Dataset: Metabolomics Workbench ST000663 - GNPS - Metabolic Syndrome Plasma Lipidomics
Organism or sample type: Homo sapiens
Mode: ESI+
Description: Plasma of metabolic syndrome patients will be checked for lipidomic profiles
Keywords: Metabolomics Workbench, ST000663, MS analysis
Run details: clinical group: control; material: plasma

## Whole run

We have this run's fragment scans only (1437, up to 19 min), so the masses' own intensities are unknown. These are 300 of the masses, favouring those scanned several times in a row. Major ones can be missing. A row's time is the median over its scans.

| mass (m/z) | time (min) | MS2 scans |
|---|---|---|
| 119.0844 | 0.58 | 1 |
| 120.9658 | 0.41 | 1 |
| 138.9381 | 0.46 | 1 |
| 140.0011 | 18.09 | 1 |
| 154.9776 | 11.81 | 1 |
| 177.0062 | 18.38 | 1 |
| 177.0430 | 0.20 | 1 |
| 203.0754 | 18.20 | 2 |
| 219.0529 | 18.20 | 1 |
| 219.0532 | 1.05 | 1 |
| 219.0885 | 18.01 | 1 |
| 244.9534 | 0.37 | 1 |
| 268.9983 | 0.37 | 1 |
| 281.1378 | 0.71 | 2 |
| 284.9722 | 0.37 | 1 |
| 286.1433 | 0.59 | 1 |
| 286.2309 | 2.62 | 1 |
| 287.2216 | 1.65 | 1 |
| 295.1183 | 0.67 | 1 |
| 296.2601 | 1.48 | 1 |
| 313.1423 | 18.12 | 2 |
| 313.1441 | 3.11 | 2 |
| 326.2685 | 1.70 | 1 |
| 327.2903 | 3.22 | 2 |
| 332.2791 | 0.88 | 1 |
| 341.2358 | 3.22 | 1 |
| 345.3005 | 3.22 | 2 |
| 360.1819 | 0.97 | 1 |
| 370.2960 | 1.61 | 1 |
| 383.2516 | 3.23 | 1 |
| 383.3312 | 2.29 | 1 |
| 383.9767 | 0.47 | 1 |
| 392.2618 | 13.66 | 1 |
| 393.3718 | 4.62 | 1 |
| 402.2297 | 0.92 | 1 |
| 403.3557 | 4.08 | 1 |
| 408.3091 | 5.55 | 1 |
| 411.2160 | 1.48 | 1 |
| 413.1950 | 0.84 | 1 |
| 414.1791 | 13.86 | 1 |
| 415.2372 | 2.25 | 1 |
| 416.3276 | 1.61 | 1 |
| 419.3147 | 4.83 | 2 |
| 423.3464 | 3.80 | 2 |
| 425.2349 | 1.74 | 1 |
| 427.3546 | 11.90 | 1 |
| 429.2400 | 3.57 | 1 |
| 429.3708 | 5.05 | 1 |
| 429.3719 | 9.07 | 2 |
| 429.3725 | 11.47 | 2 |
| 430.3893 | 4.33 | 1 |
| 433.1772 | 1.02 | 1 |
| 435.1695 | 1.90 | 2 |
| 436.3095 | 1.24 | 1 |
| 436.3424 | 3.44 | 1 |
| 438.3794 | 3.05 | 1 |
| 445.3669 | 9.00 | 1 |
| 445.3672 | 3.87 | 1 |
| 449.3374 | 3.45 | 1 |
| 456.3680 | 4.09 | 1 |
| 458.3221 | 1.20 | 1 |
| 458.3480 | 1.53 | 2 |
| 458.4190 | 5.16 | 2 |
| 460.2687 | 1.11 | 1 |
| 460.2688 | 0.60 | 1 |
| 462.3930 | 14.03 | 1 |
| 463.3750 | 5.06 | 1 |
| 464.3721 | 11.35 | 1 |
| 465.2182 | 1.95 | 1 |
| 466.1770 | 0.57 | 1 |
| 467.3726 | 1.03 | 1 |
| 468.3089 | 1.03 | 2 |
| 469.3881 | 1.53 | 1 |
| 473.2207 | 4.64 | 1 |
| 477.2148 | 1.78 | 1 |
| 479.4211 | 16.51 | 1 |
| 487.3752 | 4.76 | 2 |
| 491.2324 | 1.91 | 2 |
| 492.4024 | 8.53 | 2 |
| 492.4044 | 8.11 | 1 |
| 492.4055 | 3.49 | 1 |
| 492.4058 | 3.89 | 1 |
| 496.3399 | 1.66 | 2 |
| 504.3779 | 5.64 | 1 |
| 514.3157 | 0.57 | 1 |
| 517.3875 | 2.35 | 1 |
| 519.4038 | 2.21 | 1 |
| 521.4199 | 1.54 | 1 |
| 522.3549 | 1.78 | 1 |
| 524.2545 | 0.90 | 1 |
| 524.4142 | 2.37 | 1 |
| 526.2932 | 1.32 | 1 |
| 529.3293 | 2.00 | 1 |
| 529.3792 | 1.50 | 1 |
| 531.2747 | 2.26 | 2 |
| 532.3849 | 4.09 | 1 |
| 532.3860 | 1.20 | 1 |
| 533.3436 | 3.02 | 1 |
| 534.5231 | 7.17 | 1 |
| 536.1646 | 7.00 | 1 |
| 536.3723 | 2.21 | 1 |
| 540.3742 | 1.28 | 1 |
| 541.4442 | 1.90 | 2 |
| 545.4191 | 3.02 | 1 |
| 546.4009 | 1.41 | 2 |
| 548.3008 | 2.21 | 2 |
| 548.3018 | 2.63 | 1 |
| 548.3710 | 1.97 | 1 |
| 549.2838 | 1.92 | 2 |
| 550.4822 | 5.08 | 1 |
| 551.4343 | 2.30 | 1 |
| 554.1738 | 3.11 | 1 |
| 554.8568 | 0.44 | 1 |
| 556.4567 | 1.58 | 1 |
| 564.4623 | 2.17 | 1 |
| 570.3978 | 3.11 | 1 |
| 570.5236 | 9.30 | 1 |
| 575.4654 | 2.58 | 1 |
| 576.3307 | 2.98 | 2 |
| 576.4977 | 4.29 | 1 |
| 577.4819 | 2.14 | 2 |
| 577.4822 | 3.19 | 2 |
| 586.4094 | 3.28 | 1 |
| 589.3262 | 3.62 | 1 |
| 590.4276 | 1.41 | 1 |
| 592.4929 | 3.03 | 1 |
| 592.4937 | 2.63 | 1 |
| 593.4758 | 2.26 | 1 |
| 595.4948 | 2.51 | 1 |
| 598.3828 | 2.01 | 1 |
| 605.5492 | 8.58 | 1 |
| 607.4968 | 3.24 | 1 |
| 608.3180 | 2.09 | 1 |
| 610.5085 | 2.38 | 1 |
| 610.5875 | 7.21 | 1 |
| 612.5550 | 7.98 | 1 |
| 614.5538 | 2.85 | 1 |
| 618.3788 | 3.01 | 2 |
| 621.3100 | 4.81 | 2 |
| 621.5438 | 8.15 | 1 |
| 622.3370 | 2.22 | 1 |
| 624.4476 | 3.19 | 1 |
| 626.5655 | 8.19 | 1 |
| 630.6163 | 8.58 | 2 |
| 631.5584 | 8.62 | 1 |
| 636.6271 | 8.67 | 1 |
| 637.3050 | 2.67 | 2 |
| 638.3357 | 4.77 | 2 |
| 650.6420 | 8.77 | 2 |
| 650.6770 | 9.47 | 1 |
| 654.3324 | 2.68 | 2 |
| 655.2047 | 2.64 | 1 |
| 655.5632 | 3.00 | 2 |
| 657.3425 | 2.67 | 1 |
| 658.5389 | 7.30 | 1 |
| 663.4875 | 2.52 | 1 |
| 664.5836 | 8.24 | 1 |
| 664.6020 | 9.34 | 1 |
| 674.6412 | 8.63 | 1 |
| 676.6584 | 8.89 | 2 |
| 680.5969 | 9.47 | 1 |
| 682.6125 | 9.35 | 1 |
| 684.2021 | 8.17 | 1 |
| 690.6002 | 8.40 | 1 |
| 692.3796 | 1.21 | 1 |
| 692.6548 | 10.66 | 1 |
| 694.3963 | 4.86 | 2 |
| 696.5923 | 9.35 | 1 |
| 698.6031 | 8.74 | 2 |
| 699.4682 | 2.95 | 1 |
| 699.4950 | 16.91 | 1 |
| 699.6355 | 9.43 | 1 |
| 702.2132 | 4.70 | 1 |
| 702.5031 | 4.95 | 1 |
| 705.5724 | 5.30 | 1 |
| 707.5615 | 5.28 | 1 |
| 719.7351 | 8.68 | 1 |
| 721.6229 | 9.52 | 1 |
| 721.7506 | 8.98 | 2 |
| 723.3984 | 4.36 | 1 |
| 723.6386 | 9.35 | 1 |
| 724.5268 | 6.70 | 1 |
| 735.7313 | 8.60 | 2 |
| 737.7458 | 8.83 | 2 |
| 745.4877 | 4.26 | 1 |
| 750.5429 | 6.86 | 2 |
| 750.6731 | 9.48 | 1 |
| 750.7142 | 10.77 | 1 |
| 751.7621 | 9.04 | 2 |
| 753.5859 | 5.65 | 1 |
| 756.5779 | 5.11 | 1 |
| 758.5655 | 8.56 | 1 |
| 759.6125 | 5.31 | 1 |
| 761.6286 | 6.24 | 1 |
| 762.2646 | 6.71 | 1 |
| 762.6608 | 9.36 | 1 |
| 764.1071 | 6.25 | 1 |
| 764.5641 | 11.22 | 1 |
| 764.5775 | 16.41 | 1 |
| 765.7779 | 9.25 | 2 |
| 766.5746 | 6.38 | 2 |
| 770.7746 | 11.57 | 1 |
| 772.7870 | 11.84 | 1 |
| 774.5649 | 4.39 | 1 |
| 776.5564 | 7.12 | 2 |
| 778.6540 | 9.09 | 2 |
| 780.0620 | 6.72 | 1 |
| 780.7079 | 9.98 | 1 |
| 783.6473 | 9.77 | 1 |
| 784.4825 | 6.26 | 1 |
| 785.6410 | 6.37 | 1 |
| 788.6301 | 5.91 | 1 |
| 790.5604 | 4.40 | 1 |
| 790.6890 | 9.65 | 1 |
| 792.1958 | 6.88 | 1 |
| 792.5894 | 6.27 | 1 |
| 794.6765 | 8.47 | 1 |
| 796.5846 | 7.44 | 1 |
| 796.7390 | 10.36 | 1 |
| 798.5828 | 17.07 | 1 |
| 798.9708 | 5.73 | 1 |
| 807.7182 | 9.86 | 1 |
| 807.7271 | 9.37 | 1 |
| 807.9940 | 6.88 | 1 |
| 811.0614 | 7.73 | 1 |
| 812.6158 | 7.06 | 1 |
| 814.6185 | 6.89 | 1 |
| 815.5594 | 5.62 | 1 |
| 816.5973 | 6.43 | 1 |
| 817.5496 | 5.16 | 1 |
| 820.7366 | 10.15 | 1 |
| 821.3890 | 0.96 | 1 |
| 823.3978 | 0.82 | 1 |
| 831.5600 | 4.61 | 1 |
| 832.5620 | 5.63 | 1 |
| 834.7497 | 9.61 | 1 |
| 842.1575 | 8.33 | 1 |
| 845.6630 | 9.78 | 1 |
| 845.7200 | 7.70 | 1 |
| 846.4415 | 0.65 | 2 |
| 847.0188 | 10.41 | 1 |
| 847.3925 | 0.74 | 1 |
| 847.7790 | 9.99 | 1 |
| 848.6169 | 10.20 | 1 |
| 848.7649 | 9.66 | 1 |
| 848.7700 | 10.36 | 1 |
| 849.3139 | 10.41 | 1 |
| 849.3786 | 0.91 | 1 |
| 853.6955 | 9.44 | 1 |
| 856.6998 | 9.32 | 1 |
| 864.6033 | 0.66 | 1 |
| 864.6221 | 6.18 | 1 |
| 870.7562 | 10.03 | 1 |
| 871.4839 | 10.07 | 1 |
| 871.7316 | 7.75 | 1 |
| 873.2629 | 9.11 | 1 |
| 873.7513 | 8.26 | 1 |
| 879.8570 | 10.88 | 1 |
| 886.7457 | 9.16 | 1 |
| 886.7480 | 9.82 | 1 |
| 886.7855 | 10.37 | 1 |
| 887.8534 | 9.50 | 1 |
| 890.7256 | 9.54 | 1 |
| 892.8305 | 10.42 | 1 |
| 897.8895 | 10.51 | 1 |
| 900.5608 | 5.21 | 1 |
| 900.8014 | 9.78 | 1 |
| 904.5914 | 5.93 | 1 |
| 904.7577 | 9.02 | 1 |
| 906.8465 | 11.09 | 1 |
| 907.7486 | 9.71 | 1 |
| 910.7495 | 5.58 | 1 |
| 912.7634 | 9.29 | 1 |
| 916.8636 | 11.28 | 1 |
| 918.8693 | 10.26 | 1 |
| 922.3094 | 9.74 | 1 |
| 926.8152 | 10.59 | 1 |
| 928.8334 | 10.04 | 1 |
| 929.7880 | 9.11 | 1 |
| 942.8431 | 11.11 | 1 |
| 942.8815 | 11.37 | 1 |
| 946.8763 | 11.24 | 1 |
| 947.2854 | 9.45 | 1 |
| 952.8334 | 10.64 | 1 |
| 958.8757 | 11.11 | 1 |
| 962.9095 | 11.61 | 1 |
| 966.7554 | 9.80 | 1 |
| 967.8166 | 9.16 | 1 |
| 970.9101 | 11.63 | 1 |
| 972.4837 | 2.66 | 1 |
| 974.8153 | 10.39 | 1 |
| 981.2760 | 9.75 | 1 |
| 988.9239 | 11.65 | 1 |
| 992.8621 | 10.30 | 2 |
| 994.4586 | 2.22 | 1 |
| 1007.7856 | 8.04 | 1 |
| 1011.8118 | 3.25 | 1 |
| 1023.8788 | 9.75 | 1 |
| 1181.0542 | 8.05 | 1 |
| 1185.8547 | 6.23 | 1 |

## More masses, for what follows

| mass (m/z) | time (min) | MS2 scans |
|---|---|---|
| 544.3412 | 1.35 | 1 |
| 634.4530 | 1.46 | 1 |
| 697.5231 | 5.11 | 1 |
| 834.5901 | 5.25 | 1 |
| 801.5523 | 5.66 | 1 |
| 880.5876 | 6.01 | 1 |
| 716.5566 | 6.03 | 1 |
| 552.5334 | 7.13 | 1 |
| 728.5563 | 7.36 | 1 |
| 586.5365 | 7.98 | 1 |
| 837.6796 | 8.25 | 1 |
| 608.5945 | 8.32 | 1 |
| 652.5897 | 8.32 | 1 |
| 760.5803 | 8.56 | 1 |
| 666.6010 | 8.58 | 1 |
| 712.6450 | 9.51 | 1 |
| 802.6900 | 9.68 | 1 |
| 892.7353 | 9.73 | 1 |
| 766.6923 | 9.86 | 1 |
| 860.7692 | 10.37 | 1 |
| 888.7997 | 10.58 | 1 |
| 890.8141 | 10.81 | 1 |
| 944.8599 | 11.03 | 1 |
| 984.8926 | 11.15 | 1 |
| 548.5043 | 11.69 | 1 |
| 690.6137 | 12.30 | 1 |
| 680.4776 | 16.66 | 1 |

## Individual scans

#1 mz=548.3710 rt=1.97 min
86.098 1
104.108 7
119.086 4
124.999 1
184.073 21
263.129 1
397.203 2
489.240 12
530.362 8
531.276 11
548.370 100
lysophosphatidylcholine; LPC 20:2; C28H54NO7P; [M+H]+. The chain is known only by its carbons and double bonds.
Fragment ions: m/z 104.108 C5H14NO+ | m/z 119.086 C9H11+ | m/z 124.999 C2H6O4P+ | m/z 184.073 C5H15NO4P+ | m/z 263.129 C15H19O4+ | m/z 530.362 C28H53NO6P+ loss of H2O | m/z 548.370 precursor

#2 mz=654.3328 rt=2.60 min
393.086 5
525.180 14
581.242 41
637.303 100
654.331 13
Tentatively CC(C)(C)c1ccc(OP2(=O)OCC3(CO2)COP(=O)(Oc2ccc(C(C)(C)C)cc2C(C)(C)C)OC3)c(C(C)(C)C)c1 (C33H50O8P2, [M+NH4]+). (p = 0.63).
Fragment ions: m/z 393.086 C15H23O8P2+ | m/z 525.180 C25H35O8P2+ loss of C8H19N | m/z 581.242 C29H43O8P2+ loss of C4H11N | m/z 637.303 C33H51O8P2+ loss of NH3 | m/z 654.331 precursor
Structure candidates for C33H50O8P2 [M+NH4]+, most likely first: CC(C)(C)c1ccc(OP2(=O)OCC3(CO2)COP(=O)(Oc2ccc(C(C)(C)C)cc2C(C)(C)C)OC3)c(C(C)(C)C)c1 (0.63) | not listed (0.37)

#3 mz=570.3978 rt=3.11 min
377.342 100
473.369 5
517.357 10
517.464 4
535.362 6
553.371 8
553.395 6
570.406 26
Tentatively CCCCCCCCCCCCCCCCCCCc1cc(O)cc(OC2OC(C(=O)O)C(O)C(O)C2O)c1 or a related isomer (C31H52O8, [M+NH4]+). (p = 0.67).
Fragment ions: m/z 377.342 C25H45O2+ loss of C6H11NO6 | m/z 517.357 C31H49O6+ loss of 2 H2O + NH3 | m/z 535.362 C31H51O7+ loss of H2O + NH3 | m/z 553.371 C31H53O8+ loss of NH3 | m/z 570.406 precursor

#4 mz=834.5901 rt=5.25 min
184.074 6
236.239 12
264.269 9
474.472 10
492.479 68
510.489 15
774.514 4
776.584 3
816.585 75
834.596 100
A weak lead: Hex2Cer 32:1;O2, C44H83NO13, [M+H]+. (p = 0.57).
Fragment ions: m/z 236.239 C16H30N+ | m/z 264.269 C18H34N+ | m/z 492.479 C32H62NO2+ | m/z 510.489 C32H64NO3+ | m/z 776.584 C42H82NO11+ loss of C2H2O2 | m/z 816.585 C44H82NO12+ loss of H2O | m/z 834.596 precursor

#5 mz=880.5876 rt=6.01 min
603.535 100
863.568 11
PI 36:2, C45H83O13P, [M+NH4]+; phosphatidylinositol by its class-specific fragments.
Fragment ions: m/z 603.535 C39H71O4+ | m/z 863.568 C45H84O13P+ loss of NH3

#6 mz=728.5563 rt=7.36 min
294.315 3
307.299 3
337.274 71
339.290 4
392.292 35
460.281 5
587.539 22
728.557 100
A weak lead: PE O-36:3, C41H78NO7P, [M+H]+. (p = 0.52).
Fragment ions: m/z 294.315 C20H40N+ | m/z 307.299 C21H39O+ | m/z 337.274 C21H37O3+ | m/z 339.290 C21H39O3+ | m/z 392.292 C20H43NO4P+ | m/z 460.281 C23H43NO6P+ | m/z 587.539 C39H71O3+ loss of C2H8NO4P | m/z 728.557 precursor

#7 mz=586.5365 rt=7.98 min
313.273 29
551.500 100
Lipid: DG 16:0_16:0 (C35H68O5, [M+NH4]+). Branching and the place of the chain on the backbone are not determined.
Fragment ions: m/z 313.273 C19H37O3+

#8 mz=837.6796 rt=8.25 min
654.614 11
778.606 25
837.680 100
Lipid SM 42:1;O2 (C47H95N2O6P, [M+Na]+); chains and positions are not fixed. (p = 0.94).
Fragment ions: m/z 778.606 C44H86NNaO6P+ loss of C3H9N | m/z 837.680 precursor

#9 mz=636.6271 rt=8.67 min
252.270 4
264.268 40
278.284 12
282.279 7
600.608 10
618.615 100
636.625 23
ceramide; Cer 41:1;O2; C41H81NO3; [M+H]+.
Fragment ions: m/z 252.270 C17H34N+ | m/z 264.268 C18H34N+ | m/z 278.284 C19H36N+ | m/z 282.279 C18H36NO+ | m/z 600.608 C41H78NO+ loss of 2 H2O | m/z 618.615 C41H80NO2+ loss of H2O | m/z 636.625 precursor

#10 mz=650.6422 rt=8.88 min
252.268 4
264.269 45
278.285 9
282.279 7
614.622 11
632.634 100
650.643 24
Cer 18:1;O2/24:0, C42H83NO3, [M+H]+; ceramide by its class-specific fragments. Double-bond positions are not determined.
Fragment ions: m/z 252.268 C17H34N+ | m/z 264.269 C18H34N+ | m/z 278.285 C19H36N+ | m/z 282.279 C18H36NO+ | m/z 614.622 C42H80NO+ loss of 2 H2O | m/z 632.634 C42H82NO2+ loss of H2O | m/z 650.643 precursor

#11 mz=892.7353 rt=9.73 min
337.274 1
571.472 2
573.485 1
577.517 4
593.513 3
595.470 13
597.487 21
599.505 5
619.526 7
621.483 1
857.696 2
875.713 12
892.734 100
[M+NH4]+ of TG 54:8, C57H94O6 (rule-based lipid annotation). Sum composition; the individual chains are not resolved.
Fragment ions: m/z 337.274 C21H37O3+ | m/z 571.472 C37H63O4+ | m/z 573.485 C37H65O4+ | m/z 577.517 C37H69O4+ | m/z 593.513 C37H69O5+ | m/z 595.470 C39H63O4+ | m/z 597.487 C39H65O4+ | m/z 599.505 C39H67O4+ | m/z 619.526 C39H71O5+ | m/z 857.696 C57H93O5+ loss of H2O + NH3 | m/z 875.713 C57H95O6+ loss of NH3 | m/z 892.734 precursor

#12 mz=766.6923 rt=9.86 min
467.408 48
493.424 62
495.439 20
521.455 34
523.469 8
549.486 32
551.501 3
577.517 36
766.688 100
Lipid: TG 44:1 (C47H88O6, [M+NH4]+).
Fragment ions: m/z 467.408 C29H55O4+ | m/z 493.424 C31H57O4+ | m/z 495.439 C31H59O4+ | m/z 521.455 C33H61O4+ | m/z 523.469 C33H63O4+ | m/z 549.486 C35H65O4+ | m/z 551.501 C35H67O4+ | m/z 577.517 C37H69O4+ loss of C10H23NO2 | m/z 766.688 precursor

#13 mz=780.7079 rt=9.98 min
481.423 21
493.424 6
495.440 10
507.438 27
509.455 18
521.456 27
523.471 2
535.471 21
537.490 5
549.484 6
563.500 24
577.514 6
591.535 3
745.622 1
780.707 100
Level 3: TG 45:1 | C48H90O6 | [M+NH4]+. Sum composition; the individual chains are not resolved.
Fragment ions: m/z 481.423 C30H57O4+ | m/z 493.424 C31H57O4+ | m/z 495.440 C31H59O4+ | m/z 507.438 C32H59O4+ | m/z 509.455 C32H61O4+ | m/z 521.456 C33H61O4+ | m/z 523.471 C33H63O4+ | m/z 535.471 C34H63O4+ | m/z 537.490 C34H65O4+ | m/z 549.484 C35H65O4+ | m/z 563.500 C36H67O4+ | m/z 591.535 C38H71O4+ loss of C10H23NO2 | m/z 780.707 precursor

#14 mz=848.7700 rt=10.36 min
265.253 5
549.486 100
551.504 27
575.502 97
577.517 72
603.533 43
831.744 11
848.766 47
[M+NH4]+ of TG 50:2, C53H98O6 (rule-based lipid annotation).
Fragment ions: m/z 265.253 C18H33O+ | m/z 549.486 C35H65O4+ | m/z 551.504 C35H67O4+ | m/z 575.502 C37H67O4+ | m/z 577.517 C37H69O4+ | m/z 603.533 C39H71O4+ | m/z 831.744 C53H99O6+ loss of NH3 | m/z 848.766 precursor

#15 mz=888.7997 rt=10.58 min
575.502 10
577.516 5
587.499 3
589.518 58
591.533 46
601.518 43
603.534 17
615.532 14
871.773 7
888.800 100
triacylglycerol; TG 53:3; C56H102O6; [M+NH4]+. Sum composition; the individual chains are not resolved.
Fragment ions: m/z 575.502 C37H67O4+ | m/z 577.516 C37H69O4+ | m/z 589.518 C38H69O4+ | m/z 591.533 C38H71O4+ | m/z 601.518 C39H69O4+ | m/z 603.534 C39H71O4+ | m/z 615.532 C40H71O4+ | m/z 871.773 C56H103O6+ loss of NH3 | m/z 888.800 precursor

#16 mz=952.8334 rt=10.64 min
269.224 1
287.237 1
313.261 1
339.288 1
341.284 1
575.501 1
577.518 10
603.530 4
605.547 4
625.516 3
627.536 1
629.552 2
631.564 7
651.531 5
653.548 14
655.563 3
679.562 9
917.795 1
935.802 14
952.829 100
Level 3: TG 58:6 | C61H106O6 | [M+NH4]+. Only the total of carbons and double bonds is known.
Fragment ions: m/z 287.237 C20H31O+ | m/z 339.288 C21H39O3+ | m/z 341.284 C24H37O+ | m/z 575.501 C37H67O4+ | m/z 577.518 C37H69O4+ | m/z 605.547 C39H73O4+ | m/z 625.516 C41H69O4+ | m/z 627.536 C41H71O4+ | m/z 629.552 C41H73O4+ | m/z 631.564 C41H75O4+ | m/z 651.531 C43H71O4+ | m/z 653.548 C43H73O4+ | m/z 655.563 C43H75O4+ | m/z 679.562 C45H75O4+ | m/z 917.795 C61H105O5+ loss of H2O + NH3 | m/z 935.802 C61H107O6+ loss of NH3 | m/z 952.829 precursor

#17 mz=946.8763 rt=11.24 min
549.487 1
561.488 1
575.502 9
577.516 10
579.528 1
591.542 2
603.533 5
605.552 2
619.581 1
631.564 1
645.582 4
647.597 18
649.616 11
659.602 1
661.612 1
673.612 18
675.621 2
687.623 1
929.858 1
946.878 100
Lipid: TG 57:2 (C60H112O6, [M+NH4]+).
Fragment ions: m/z 549.487 C35H65O4+ | m/z 561.488 C36H65O4+ | m/z 575.502 C37H67O4+ | m/z 577.516 C37H69O4+ | m/z 603.533 C39H71O4+ | m/z 605.552 C39H73O4+ | m/z 631.564 C41H75O4+ | m/z 645.582 C42H77O4+ | m/z 647.597 C42H79O4+ | m/z 649.616 C42H81O4+ | m/z 659.602 C43H79O4+ | m/z 661.612 C43H81O4+ | m/z 673.612 C44H81O4+ | m/z 675.621 C43H81NO4+• | m/z 929.858 C60H113O6+ loss of NH3 | m/z 946.878 precursor

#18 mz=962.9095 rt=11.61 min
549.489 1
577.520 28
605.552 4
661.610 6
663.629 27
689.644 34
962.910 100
triacylglycerol; TG 58:1; C61H116O6; [M+NH4]+.
Fragment ions: m/z 549.489 C35H65O4+ | m/z 577.520 C37H69O4+ | m/z 605.552 C39H73O4+ | m/z 661.610 C43H81O4+ | m/z 663.629 C43H83O4+ | m/z 689.644 C45H85O4+ | m/z 962.910 precursor

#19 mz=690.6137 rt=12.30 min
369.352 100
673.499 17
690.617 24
CE 20:4, C47H76O2, [M+NH4]+; cholesteryl ester by its class-specific fragments. The chain is known only by its carbons and double bonds.
Fragment ions: m/z 369.352 C27H45+ | m/z 690.617 precursor

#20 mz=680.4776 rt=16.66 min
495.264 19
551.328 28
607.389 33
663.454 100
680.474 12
[M+NH4]+ of C42H63O4P; probably Tris(2,4-di-tert-butylphenyl)phosphate, CC(C)(C)c1ccc(OP(=O)(Oc2ccc(C(C)(C)C)cc2C(C)(C)C)Oc2ccc(C(C)(C)C)cc2C(C)(C)C)c(C(C)(C)C)c1 or a near isomer. (p = 0.78). Class: Organic phosphoric acids and derivatives.
Fragment ions: m/z 495.264 C30H40O4P+ loss of C12H27N | m/z 551.328 C34H48O4P+ loss of C8H19N | m/z 607.389 C38H56O4P+ loss of C4H11N | m/z 663.454 C42H64O4P+ loss of NH3 | m/z 680.474 precursor
Structure candidates for C42H63O4P [M+NH4]+, most likely first: Tris(2,4-di-tert-butylphenyl)phosphate, CC(C)(C)c1ccc(OP(=O)(Oc2ccc(C(C)(C)C)cc2C(C)(C)C)Oc2ccc(C(C)(C)C)cc2C(C)(C)C)c(C(C)(C)C)c1 (0.36) | tris(3,5-ditert-butylphenyl) phosphate, CC(C)(C)c1cc(OP(=O)(Oc2cc(C(C)(C)C)cc(C(C)(C)C)c2)Oc2cc(C(C)(C)C)cc(C(C)(C)C)c2)cc(C(C)(C)C)c1 (0.04) | not listed (0.60)

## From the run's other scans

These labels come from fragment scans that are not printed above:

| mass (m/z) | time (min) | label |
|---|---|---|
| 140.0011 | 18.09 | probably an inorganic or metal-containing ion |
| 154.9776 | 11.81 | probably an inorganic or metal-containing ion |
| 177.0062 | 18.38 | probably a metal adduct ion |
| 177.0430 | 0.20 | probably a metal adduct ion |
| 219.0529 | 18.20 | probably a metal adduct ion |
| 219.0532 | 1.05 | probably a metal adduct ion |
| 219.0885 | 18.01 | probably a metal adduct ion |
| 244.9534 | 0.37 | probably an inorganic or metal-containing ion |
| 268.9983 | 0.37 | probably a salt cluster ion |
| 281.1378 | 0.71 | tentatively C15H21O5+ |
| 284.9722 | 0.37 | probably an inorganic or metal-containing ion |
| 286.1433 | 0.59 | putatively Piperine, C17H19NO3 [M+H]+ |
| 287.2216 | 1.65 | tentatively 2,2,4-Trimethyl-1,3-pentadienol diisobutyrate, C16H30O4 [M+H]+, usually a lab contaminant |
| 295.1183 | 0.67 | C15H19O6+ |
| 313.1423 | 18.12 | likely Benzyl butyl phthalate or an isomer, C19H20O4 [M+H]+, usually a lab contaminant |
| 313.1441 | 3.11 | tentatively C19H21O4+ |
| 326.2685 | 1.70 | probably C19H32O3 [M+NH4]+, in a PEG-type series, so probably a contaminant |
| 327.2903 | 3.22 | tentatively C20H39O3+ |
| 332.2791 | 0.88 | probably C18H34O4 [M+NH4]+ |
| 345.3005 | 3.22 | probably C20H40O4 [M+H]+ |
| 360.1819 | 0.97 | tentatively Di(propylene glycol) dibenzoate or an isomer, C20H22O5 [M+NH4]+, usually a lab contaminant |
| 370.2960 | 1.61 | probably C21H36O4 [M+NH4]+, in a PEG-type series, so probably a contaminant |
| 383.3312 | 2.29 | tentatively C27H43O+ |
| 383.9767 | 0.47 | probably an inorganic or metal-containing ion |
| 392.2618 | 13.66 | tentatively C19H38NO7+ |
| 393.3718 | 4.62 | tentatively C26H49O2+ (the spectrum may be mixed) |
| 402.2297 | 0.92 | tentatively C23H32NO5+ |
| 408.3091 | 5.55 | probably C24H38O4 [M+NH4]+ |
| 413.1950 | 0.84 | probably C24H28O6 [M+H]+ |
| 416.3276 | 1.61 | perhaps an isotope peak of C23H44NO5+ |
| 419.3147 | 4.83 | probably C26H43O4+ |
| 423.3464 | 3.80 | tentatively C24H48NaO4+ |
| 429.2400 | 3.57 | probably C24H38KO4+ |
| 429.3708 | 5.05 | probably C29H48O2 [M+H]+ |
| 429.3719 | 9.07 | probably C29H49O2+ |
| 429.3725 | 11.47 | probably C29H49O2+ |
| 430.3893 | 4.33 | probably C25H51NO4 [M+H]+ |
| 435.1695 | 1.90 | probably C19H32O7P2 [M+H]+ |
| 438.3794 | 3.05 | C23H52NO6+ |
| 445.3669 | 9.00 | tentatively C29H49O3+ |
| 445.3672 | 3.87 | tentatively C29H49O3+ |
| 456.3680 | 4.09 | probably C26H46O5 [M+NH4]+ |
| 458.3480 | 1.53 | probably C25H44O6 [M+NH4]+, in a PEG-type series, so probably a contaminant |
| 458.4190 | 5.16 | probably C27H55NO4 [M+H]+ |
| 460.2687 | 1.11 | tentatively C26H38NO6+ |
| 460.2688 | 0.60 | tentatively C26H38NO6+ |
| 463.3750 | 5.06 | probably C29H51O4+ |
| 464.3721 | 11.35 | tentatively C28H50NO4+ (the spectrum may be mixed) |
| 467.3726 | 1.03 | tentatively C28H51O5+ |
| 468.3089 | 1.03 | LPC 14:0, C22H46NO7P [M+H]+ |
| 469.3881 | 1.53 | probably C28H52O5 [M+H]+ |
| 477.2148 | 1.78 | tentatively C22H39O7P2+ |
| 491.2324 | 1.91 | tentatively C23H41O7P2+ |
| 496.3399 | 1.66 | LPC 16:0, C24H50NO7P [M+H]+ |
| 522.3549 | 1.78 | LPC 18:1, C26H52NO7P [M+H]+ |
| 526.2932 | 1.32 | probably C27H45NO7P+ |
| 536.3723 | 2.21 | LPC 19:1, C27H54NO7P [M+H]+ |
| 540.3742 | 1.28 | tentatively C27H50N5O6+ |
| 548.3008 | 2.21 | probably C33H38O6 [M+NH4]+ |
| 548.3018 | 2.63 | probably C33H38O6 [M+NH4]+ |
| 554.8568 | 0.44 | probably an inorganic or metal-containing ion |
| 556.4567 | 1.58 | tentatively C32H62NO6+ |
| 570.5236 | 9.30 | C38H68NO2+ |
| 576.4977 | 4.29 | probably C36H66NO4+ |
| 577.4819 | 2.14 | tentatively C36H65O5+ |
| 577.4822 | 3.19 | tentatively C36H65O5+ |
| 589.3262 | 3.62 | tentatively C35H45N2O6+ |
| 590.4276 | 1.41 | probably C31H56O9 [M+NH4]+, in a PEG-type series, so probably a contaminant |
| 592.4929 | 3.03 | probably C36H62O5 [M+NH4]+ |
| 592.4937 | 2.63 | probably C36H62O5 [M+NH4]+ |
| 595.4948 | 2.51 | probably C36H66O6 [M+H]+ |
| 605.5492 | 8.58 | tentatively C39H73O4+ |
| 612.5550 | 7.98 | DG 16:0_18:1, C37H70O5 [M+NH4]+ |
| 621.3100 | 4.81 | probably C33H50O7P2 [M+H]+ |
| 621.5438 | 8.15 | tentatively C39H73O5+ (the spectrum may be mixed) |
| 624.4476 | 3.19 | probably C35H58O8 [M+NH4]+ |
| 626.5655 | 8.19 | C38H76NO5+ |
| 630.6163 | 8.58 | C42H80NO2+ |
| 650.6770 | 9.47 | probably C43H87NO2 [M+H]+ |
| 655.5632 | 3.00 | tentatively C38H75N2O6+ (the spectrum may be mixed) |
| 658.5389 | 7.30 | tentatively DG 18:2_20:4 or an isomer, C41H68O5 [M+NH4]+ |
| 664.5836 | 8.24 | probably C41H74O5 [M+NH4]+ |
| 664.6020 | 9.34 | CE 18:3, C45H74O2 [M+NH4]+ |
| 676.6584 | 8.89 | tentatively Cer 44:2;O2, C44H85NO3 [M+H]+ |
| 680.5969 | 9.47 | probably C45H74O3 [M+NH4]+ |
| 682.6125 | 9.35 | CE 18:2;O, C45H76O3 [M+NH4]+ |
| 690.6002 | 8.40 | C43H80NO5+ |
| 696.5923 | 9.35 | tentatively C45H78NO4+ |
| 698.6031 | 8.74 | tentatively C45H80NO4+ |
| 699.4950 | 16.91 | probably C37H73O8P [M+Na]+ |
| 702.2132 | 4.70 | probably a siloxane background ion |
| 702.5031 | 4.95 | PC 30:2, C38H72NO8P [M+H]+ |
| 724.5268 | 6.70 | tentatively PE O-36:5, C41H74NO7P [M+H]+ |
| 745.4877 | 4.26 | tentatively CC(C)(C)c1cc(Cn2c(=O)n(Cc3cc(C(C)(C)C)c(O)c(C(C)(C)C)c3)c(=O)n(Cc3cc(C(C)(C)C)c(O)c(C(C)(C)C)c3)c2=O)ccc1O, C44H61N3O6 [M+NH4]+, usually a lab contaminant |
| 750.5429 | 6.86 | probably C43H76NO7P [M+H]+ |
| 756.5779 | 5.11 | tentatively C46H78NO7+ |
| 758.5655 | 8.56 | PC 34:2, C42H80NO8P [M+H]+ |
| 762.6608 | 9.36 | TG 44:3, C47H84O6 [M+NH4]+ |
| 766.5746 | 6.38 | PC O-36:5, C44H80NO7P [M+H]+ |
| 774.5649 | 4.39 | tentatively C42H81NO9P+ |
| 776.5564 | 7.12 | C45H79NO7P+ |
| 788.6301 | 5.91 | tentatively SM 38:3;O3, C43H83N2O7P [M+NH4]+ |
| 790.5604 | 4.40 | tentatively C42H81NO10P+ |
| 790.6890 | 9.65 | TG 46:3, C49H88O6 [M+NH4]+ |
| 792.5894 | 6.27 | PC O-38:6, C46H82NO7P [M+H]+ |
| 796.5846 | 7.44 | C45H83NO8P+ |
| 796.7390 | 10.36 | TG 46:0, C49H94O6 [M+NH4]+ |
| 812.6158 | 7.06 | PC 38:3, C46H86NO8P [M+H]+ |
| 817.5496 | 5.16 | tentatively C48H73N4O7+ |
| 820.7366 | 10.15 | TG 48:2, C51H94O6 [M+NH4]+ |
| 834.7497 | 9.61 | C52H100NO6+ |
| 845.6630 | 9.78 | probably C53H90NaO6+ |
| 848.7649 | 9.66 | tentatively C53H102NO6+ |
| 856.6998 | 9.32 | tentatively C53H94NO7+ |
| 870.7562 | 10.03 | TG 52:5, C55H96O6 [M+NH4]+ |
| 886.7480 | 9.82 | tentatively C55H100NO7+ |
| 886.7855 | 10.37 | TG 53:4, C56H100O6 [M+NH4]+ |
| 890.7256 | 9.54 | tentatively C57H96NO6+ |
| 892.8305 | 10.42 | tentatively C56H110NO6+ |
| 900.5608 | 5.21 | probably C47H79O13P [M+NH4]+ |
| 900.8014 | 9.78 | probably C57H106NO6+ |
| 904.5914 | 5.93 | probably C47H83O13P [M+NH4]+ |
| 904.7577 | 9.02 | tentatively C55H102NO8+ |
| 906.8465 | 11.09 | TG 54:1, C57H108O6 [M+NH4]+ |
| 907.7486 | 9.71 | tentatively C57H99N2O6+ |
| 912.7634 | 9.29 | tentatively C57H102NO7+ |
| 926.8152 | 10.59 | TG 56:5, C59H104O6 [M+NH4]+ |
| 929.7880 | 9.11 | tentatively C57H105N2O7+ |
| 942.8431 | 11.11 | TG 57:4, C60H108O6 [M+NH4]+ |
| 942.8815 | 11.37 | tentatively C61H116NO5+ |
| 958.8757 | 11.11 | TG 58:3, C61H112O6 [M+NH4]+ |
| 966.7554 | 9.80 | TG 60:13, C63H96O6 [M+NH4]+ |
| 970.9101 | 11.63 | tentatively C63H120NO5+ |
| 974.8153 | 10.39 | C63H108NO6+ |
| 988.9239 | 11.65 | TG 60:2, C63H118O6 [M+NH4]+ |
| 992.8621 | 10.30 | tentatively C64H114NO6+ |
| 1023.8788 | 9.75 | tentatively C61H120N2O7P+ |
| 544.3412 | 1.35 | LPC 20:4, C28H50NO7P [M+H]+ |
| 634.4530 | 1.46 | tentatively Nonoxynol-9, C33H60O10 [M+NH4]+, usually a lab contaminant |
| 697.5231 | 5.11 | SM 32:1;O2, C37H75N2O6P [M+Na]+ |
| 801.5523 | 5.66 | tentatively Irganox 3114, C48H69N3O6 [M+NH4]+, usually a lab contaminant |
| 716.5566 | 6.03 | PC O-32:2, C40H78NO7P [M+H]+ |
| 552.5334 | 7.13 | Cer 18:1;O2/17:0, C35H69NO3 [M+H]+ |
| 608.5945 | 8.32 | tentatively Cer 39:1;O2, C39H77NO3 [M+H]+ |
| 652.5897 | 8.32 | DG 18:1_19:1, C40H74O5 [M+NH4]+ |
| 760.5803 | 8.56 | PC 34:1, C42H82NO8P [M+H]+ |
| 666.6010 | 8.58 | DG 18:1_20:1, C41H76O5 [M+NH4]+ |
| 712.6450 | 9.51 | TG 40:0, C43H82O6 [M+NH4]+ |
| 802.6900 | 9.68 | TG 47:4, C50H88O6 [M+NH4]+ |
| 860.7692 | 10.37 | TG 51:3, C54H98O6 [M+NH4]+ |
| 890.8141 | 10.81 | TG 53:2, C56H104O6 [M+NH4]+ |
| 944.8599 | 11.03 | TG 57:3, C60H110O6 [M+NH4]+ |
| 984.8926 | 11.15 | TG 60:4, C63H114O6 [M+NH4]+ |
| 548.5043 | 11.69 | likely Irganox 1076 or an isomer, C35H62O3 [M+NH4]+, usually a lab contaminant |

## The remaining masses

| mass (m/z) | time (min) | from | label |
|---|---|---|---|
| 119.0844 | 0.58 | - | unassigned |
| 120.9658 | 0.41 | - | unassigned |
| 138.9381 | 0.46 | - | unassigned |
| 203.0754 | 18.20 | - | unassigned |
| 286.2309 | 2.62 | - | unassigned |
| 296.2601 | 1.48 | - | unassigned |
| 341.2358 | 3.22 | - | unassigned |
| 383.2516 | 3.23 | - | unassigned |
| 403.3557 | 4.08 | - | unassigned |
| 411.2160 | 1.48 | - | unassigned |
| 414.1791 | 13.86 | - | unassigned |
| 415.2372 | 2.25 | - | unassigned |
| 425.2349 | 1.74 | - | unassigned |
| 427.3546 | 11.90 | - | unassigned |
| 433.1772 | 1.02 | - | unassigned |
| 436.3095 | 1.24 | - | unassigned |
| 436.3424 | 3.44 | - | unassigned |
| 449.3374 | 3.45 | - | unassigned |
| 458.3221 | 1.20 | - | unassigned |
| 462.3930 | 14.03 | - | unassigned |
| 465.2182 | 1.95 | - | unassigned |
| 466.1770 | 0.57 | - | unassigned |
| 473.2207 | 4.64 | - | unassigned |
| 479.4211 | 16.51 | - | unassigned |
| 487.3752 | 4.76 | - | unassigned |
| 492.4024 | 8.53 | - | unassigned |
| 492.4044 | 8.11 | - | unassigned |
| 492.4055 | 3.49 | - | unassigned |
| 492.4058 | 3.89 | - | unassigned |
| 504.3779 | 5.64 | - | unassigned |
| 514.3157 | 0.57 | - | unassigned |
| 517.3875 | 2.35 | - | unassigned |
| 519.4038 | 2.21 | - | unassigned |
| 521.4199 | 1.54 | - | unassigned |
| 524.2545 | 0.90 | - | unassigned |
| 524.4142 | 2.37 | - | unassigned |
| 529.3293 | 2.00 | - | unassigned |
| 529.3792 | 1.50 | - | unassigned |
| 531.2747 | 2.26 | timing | probably [M+H]+ of the molecule that gives 548.3008 (C33H38O6) |
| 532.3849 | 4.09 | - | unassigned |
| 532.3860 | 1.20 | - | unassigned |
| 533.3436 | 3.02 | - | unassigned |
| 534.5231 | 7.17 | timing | probably [M+H-H2O]+ of the molecule that gives 552.5334 (Cer 18:1;O2/17:0) |
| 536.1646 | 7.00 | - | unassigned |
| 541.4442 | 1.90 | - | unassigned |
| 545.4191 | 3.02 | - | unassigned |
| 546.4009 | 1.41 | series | likely an ethoxylated polymer, in a series 44.026 Da apart in neutral mass |
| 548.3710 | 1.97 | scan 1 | LPC 20:2, C28H54NO7P [M+H]+ |
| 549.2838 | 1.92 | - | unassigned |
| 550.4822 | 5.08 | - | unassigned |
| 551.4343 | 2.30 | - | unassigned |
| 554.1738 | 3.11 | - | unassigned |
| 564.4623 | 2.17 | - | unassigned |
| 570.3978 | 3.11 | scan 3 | tentatively CCCCCCCCCCCCCCCCCCCc1cc(O)cc(OC2OC(C(=O)O)C(O)C(O)C2O)c1 or an isomer, C31H52O8 [M+NH4]+ |
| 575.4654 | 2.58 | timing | probably [M+H]+ of the molecule that gives 592.4937 (C36H62O5) |
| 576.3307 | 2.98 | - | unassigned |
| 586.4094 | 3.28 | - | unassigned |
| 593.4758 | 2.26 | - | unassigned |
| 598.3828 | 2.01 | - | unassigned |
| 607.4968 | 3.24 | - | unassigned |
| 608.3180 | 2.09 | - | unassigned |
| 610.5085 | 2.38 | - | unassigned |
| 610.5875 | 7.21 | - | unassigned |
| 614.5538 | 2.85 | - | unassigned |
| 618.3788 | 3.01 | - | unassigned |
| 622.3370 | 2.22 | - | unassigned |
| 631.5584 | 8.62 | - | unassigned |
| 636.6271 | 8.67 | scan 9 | Cer 41:1;O2, C41H81NO3 [M+H]+ |
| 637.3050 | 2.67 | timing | probably [M+H]+ of the molecule that gives 654.3324 (C33H50O8P2), usually a lab contaminant |
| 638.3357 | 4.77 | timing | probably [M+NH4]+ of the molecule that gives 621.3100 (C33H50O7P2) |
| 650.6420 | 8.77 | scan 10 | Cer 18:1;O2/24:0, C42H83NO3 [M+H]+ |
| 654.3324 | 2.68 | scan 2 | tentatively CC(C)(C)c1ccc(OP2(=O)OCC3(CO2)COP(=O)(Oc2ccc(C(C)(C)C)cc2C(C)(C)C)OC3)c(C(C)(C)C)c1, C33H50O8P2 [M+NH4]+, usually a lab contaminant |
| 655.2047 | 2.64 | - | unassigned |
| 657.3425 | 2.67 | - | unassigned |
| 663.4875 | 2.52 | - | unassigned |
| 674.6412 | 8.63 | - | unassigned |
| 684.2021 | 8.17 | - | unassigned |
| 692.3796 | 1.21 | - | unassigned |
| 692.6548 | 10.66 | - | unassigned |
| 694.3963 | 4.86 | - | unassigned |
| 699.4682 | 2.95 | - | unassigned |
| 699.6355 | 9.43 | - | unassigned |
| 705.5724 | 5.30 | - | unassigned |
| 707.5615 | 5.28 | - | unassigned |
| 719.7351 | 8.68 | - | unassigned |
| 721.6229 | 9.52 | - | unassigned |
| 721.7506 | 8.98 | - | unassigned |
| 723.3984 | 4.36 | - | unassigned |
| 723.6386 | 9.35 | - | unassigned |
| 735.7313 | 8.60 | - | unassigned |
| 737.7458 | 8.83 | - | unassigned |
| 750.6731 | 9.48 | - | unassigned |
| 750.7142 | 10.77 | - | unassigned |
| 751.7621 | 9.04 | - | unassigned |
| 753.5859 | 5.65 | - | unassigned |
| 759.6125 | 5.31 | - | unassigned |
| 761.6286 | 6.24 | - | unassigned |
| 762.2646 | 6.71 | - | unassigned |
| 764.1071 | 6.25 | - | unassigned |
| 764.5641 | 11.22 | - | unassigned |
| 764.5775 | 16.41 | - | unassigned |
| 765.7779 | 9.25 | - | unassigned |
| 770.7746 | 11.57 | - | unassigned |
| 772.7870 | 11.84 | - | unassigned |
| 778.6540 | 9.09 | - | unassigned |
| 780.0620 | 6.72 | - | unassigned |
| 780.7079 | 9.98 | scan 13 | TG 45:1, C48H90O6 [M+NH4]+ |
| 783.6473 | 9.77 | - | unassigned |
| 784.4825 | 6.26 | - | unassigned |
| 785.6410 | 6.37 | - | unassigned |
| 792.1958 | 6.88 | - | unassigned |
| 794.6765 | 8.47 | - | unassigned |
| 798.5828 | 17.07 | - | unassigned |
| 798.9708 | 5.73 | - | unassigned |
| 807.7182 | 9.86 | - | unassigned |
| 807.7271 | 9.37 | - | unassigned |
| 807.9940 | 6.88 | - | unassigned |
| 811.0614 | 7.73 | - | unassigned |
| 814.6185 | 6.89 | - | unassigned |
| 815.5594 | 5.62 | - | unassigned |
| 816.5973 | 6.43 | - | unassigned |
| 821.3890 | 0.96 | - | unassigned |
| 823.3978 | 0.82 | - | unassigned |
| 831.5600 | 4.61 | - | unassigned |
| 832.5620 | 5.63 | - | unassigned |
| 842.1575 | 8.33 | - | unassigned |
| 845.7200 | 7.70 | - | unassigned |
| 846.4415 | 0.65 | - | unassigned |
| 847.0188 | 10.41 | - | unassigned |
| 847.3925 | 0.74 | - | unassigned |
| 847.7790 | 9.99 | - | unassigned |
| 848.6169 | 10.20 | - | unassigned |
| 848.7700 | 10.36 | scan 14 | TG 50:2, C53H98O6 [M+NH4]+ |
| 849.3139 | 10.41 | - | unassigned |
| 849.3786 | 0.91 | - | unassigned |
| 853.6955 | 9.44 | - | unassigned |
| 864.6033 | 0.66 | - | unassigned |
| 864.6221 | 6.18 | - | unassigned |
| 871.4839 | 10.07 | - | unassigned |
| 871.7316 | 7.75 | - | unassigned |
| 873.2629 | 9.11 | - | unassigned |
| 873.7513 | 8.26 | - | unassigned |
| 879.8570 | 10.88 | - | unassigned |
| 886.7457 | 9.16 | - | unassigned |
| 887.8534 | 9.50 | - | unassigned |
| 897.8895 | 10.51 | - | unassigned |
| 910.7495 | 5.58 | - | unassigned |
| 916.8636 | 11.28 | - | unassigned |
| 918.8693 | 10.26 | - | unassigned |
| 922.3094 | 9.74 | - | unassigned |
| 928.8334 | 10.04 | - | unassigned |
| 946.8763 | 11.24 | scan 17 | TG 57:2, C60H112O6 [M+NH4]+ |
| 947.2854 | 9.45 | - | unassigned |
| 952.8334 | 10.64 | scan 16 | TG 58:6, C61H106O6 [M+NH4]+ |
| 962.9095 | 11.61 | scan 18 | TG 58:1, C61H116O6 [M+NH4]+ |
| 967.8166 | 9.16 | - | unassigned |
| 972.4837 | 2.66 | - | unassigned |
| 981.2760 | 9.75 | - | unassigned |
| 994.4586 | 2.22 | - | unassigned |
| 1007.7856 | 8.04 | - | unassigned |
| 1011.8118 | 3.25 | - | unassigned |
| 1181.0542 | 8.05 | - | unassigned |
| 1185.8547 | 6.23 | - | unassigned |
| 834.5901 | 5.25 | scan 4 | tentatively Hex2Cer 32:1;O2, C44H83NO13 [M+H]+ |
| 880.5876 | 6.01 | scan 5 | PI 36:2, C45H83O13P [M+NH4]+ |
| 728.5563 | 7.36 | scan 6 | tentatively PE O-36:3, C41H78NO7P [M+H]+ |
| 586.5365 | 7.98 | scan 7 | DG 16:0_16:0, C35H68O5 [M+NH4]+ |
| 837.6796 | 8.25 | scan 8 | SM 42:1;O2, C47H95N2O6P [M+Na]+ |
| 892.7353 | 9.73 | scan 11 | TG 54:8, C57H94O6 [M+NH4]+ |
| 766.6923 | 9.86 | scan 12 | TG 44:1, C47H88O6 [M+NH4]+ |
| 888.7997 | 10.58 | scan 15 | TG 53:3, C56H102O6 [M+NH4]+ |
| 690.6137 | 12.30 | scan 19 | CE 20:4, C47H76O2 [M+NH4]+ |
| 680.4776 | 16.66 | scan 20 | likely Tris(2,4-di-tert-butylphenyl)phosphate or an isomer, C42H63O4P [M+NH4]+, usually a lab contaminant |

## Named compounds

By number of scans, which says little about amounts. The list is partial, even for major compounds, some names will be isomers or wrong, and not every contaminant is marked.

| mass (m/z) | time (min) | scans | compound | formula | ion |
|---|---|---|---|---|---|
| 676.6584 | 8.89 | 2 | tentatively Cer 44:2;O2 | C44H85NO3 | [M+H]+ |
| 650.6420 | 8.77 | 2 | Cer 18:1;O2/24:0 | C42H83NO3 | [M+H]+ |
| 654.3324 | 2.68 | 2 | tentatively CC(C)(C)c1ccc(OP2(=O)OCC3(CO2)COP(=O)(Oc2ccc(C(C)(C)C)cc2C(C)(C)C)OC3)c(C(C)(C)C)c1, usually a lab contaminant | C33H50O8P2 | [M+NH4]+ |
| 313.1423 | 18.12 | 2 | likely Benzyl butyl phthalate or an isomer, usually a lab contaminant | C19H20O4 | [M+H]+ |
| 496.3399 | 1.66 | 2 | LPC 16:0 | C24H50NO7P | [M+H]+ |
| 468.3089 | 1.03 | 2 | LPC 14:0 | C22H46NO7P | [M+H]+ |
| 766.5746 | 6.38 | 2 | PC O-36:5 | C44H80NO7P | [M+H]+ |
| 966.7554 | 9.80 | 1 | TG 60:13 | C63H96O6 | [M+NH4]+ |
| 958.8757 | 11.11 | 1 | TG 58:3 | C61H112O6 | [M+NH4]+ |
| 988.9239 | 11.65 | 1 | TG 60:2 | C63H118O6 | [M+NH4]+ |
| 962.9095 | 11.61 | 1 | TG 58:1 | C61H116O6 | [M+NH4]+ |
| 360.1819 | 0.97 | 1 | tentatively Di(propylene glycol) dibenzoate or an isomer, usually a lab contaminant | C20H22O5 | [M+NH4]+ |
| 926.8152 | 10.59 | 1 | TG 56:5 | C59H104O6 | [M+NH4]+ |
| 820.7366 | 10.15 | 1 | TG 48:2 | C51H94O6 | [M+NH4]+ |
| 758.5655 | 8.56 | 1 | PC 34:2 | C42H80NO8P | [M+H]+ |
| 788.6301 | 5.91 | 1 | tentatively SM 38:3;O3 | C43H83N2O7P | [M+NH4]+ |
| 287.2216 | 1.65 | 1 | tentatively 2,2,4-Trimethyl-1,3-pentadienol diisobutyrate, usually a lab contaminant | C16H30O4 | [M+H]+ |
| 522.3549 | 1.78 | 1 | LPC 18:1 | C26H52NO7P | [M+H]+ |
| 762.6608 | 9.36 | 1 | TG 44:3 | C47H84O6 | [M+NH4]+ |
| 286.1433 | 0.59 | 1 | putatively Piperine | C17H19NO3 | [M+H]+ |
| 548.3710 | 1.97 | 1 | LPC 20:2 | C28H54NO7P | [M+H]+ |
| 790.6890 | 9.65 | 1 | TG 46:3 | C49H88O6 | [M+NH4]+ |
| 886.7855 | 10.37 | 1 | TG 53:4 | C56H100O6 | [M+NH4]+ |
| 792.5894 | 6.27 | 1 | PC O-38:6 | C46H82NO7P | [M+H]+ |
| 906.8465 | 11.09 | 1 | TG 54:1 | C57H108O6 | [M+NH4]+ |
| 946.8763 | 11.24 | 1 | TG 57:2 | C60H112O6 | [M+NH4]+ |
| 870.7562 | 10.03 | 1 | TG 52:5 | C55H96O6 | [M+NH4]+ |
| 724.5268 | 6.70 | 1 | tentatively PE O-36:5 | C41H74NO7P | [M+H]+ |
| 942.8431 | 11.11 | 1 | TG 57:4 | C60H108O6 | [M+NH4]+ |
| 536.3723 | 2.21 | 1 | LPC 19:1 | C27H54NO7P | [M+H]+ |
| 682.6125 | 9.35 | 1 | CE 18:2;O | C45H76O3 | [M+NH4]+ |
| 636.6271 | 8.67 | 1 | Cer 41:1;O2 | C41H81NO3 | [M+H]+ |
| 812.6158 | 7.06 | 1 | PC 38:3 | C46H86NO8P | [M+H]+ |
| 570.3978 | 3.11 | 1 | tentatively CCCCCCCCCCCCCCCCCCCc1cc(O)cc(OC2OC(C(=O)O)C(O)C(O)C2O)c1 or an isomer | C31H52O8 | [M+NH4]+ |
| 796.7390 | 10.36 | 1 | TG 46:0 | C49H94O6 | [M+NH4]+ |
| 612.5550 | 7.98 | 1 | DG 16:0_18:1 | C37H70O5 | [M+NH4]+ |
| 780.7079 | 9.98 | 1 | TG 45:1 | C48H90O6 | [M+NH4]+ |
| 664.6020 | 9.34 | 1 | CE 18:3 | C45H74O2 | [M+NH4]+ |
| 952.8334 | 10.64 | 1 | TG 58:6 | C61H106O6 | [M+NH4]+ |
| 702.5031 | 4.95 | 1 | PC 30:2 | C38H72NO8P | [M+H]+ |
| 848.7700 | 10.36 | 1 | TG 50:2 | C53H98O6 | [M+NH4]+ |
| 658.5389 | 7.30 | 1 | tentatively DG 18:2_20:4 or an isomer | C41H68O5 | [M+NH4]+ |
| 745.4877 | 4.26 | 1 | tentatively CC(C)(C)c1cc(Cn2c(=O)n(Cc3cc(C(C)(C)C)c(O)c(C(C)(C)C)c3)c(=O)n(Cc3cc(C(C)(C)C)c(O)c(C(C)(C)C)c3)c2=O)ccc1O, usually a lab contaminant | C44H61N3O6 | [M+NH4]+ |
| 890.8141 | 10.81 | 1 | TG 53:2 | C56H104O6 | [M+NH4]+ |
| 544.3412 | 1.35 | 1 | LPC 20:4 | C28H50NO7P | [M+H]+ |
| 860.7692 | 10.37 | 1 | TG 51:3 | C54H98O6 | [M+NH4]+ |
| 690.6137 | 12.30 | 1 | CE 20:4 | C47H76O2 | [M+NH4]+ |
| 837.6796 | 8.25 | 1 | SM 42:1;O2 | C47H95N2O6P | [M+Na]+ |
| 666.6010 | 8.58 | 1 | DG 18:1_20:1 | C41H76O5 | [M+NH4]+ |
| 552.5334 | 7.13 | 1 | Cer 18:1;O2/17:0 | C35H69NO3 | [M+H]+ |
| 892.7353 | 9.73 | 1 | TG 54:8 | C57H94O6 | [M+NH4]+ |
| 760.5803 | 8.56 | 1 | PC 34:1 | C42H82NO8P | [M+H]+ |
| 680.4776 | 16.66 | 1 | likely Tris(2,4-di-tert-butylphenyl)phosphate or an isomer, usually a lab contaminant | C42H63O4P | [M+NH4]+ |
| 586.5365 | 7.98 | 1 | DG 16:0_16:0 | C35H68O5 | [M+NH4]+ |
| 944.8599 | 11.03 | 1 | TG 57:3 | C60H110O6 | [M+NH4]+ |
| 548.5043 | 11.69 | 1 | likely Irganox 1076 or an isomer, usually a lab contaminant | C35H62O3 | [M+NH4]+ |
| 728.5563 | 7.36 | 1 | tentatively PE O-36:3 | C41H78NO7P | [M+H]+ |
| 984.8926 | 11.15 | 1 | TG 60:4 | C63H114O6 | [M+NH4]+ |
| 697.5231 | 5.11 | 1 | SM 32:1;O2 | C37H75N2O6P | [M+Na]+ |
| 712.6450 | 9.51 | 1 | TG 40:0 | C43H82O6 | [M+NH4]+ |
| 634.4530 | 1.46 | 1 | tentatively Nonoxynol-9, usually a lab contaminant | C33H60O10 | [M+NH4]+ |
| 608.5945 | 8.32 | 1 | tentatively Cer 39:1;O2 | C39H77NO3 | [M+H]+ |
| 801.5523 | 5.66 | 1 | tentatively Irganox 3114, usually a lab contaminant | C48H69N3O6 | [M+NH4]+ |
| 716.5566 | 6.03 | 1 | PC O-32:2 | C40H78NO7P | [M+H]+ |
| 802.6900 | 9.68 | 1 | TG 47:4 | C50H88O6 | [M+NH4]+ |
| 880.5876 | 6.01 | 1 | PI 36:2 | C45H83O13P | [M+NH4]+ |
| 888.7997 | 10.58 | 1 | TG 53:3 | C56H102O6 | [M+NH4]+ |
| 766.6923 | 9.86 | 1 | TG 44:1 | C47H88O6 | [M+NH4]+ |
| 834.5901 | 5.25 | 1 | tentatively Hex2Cer 32:1;O2 | C44H83NO13 | [M+H]+ |
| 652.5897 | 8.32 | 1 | DG 18:1_19:1 | C40H74O5 | [M+NH4]+ |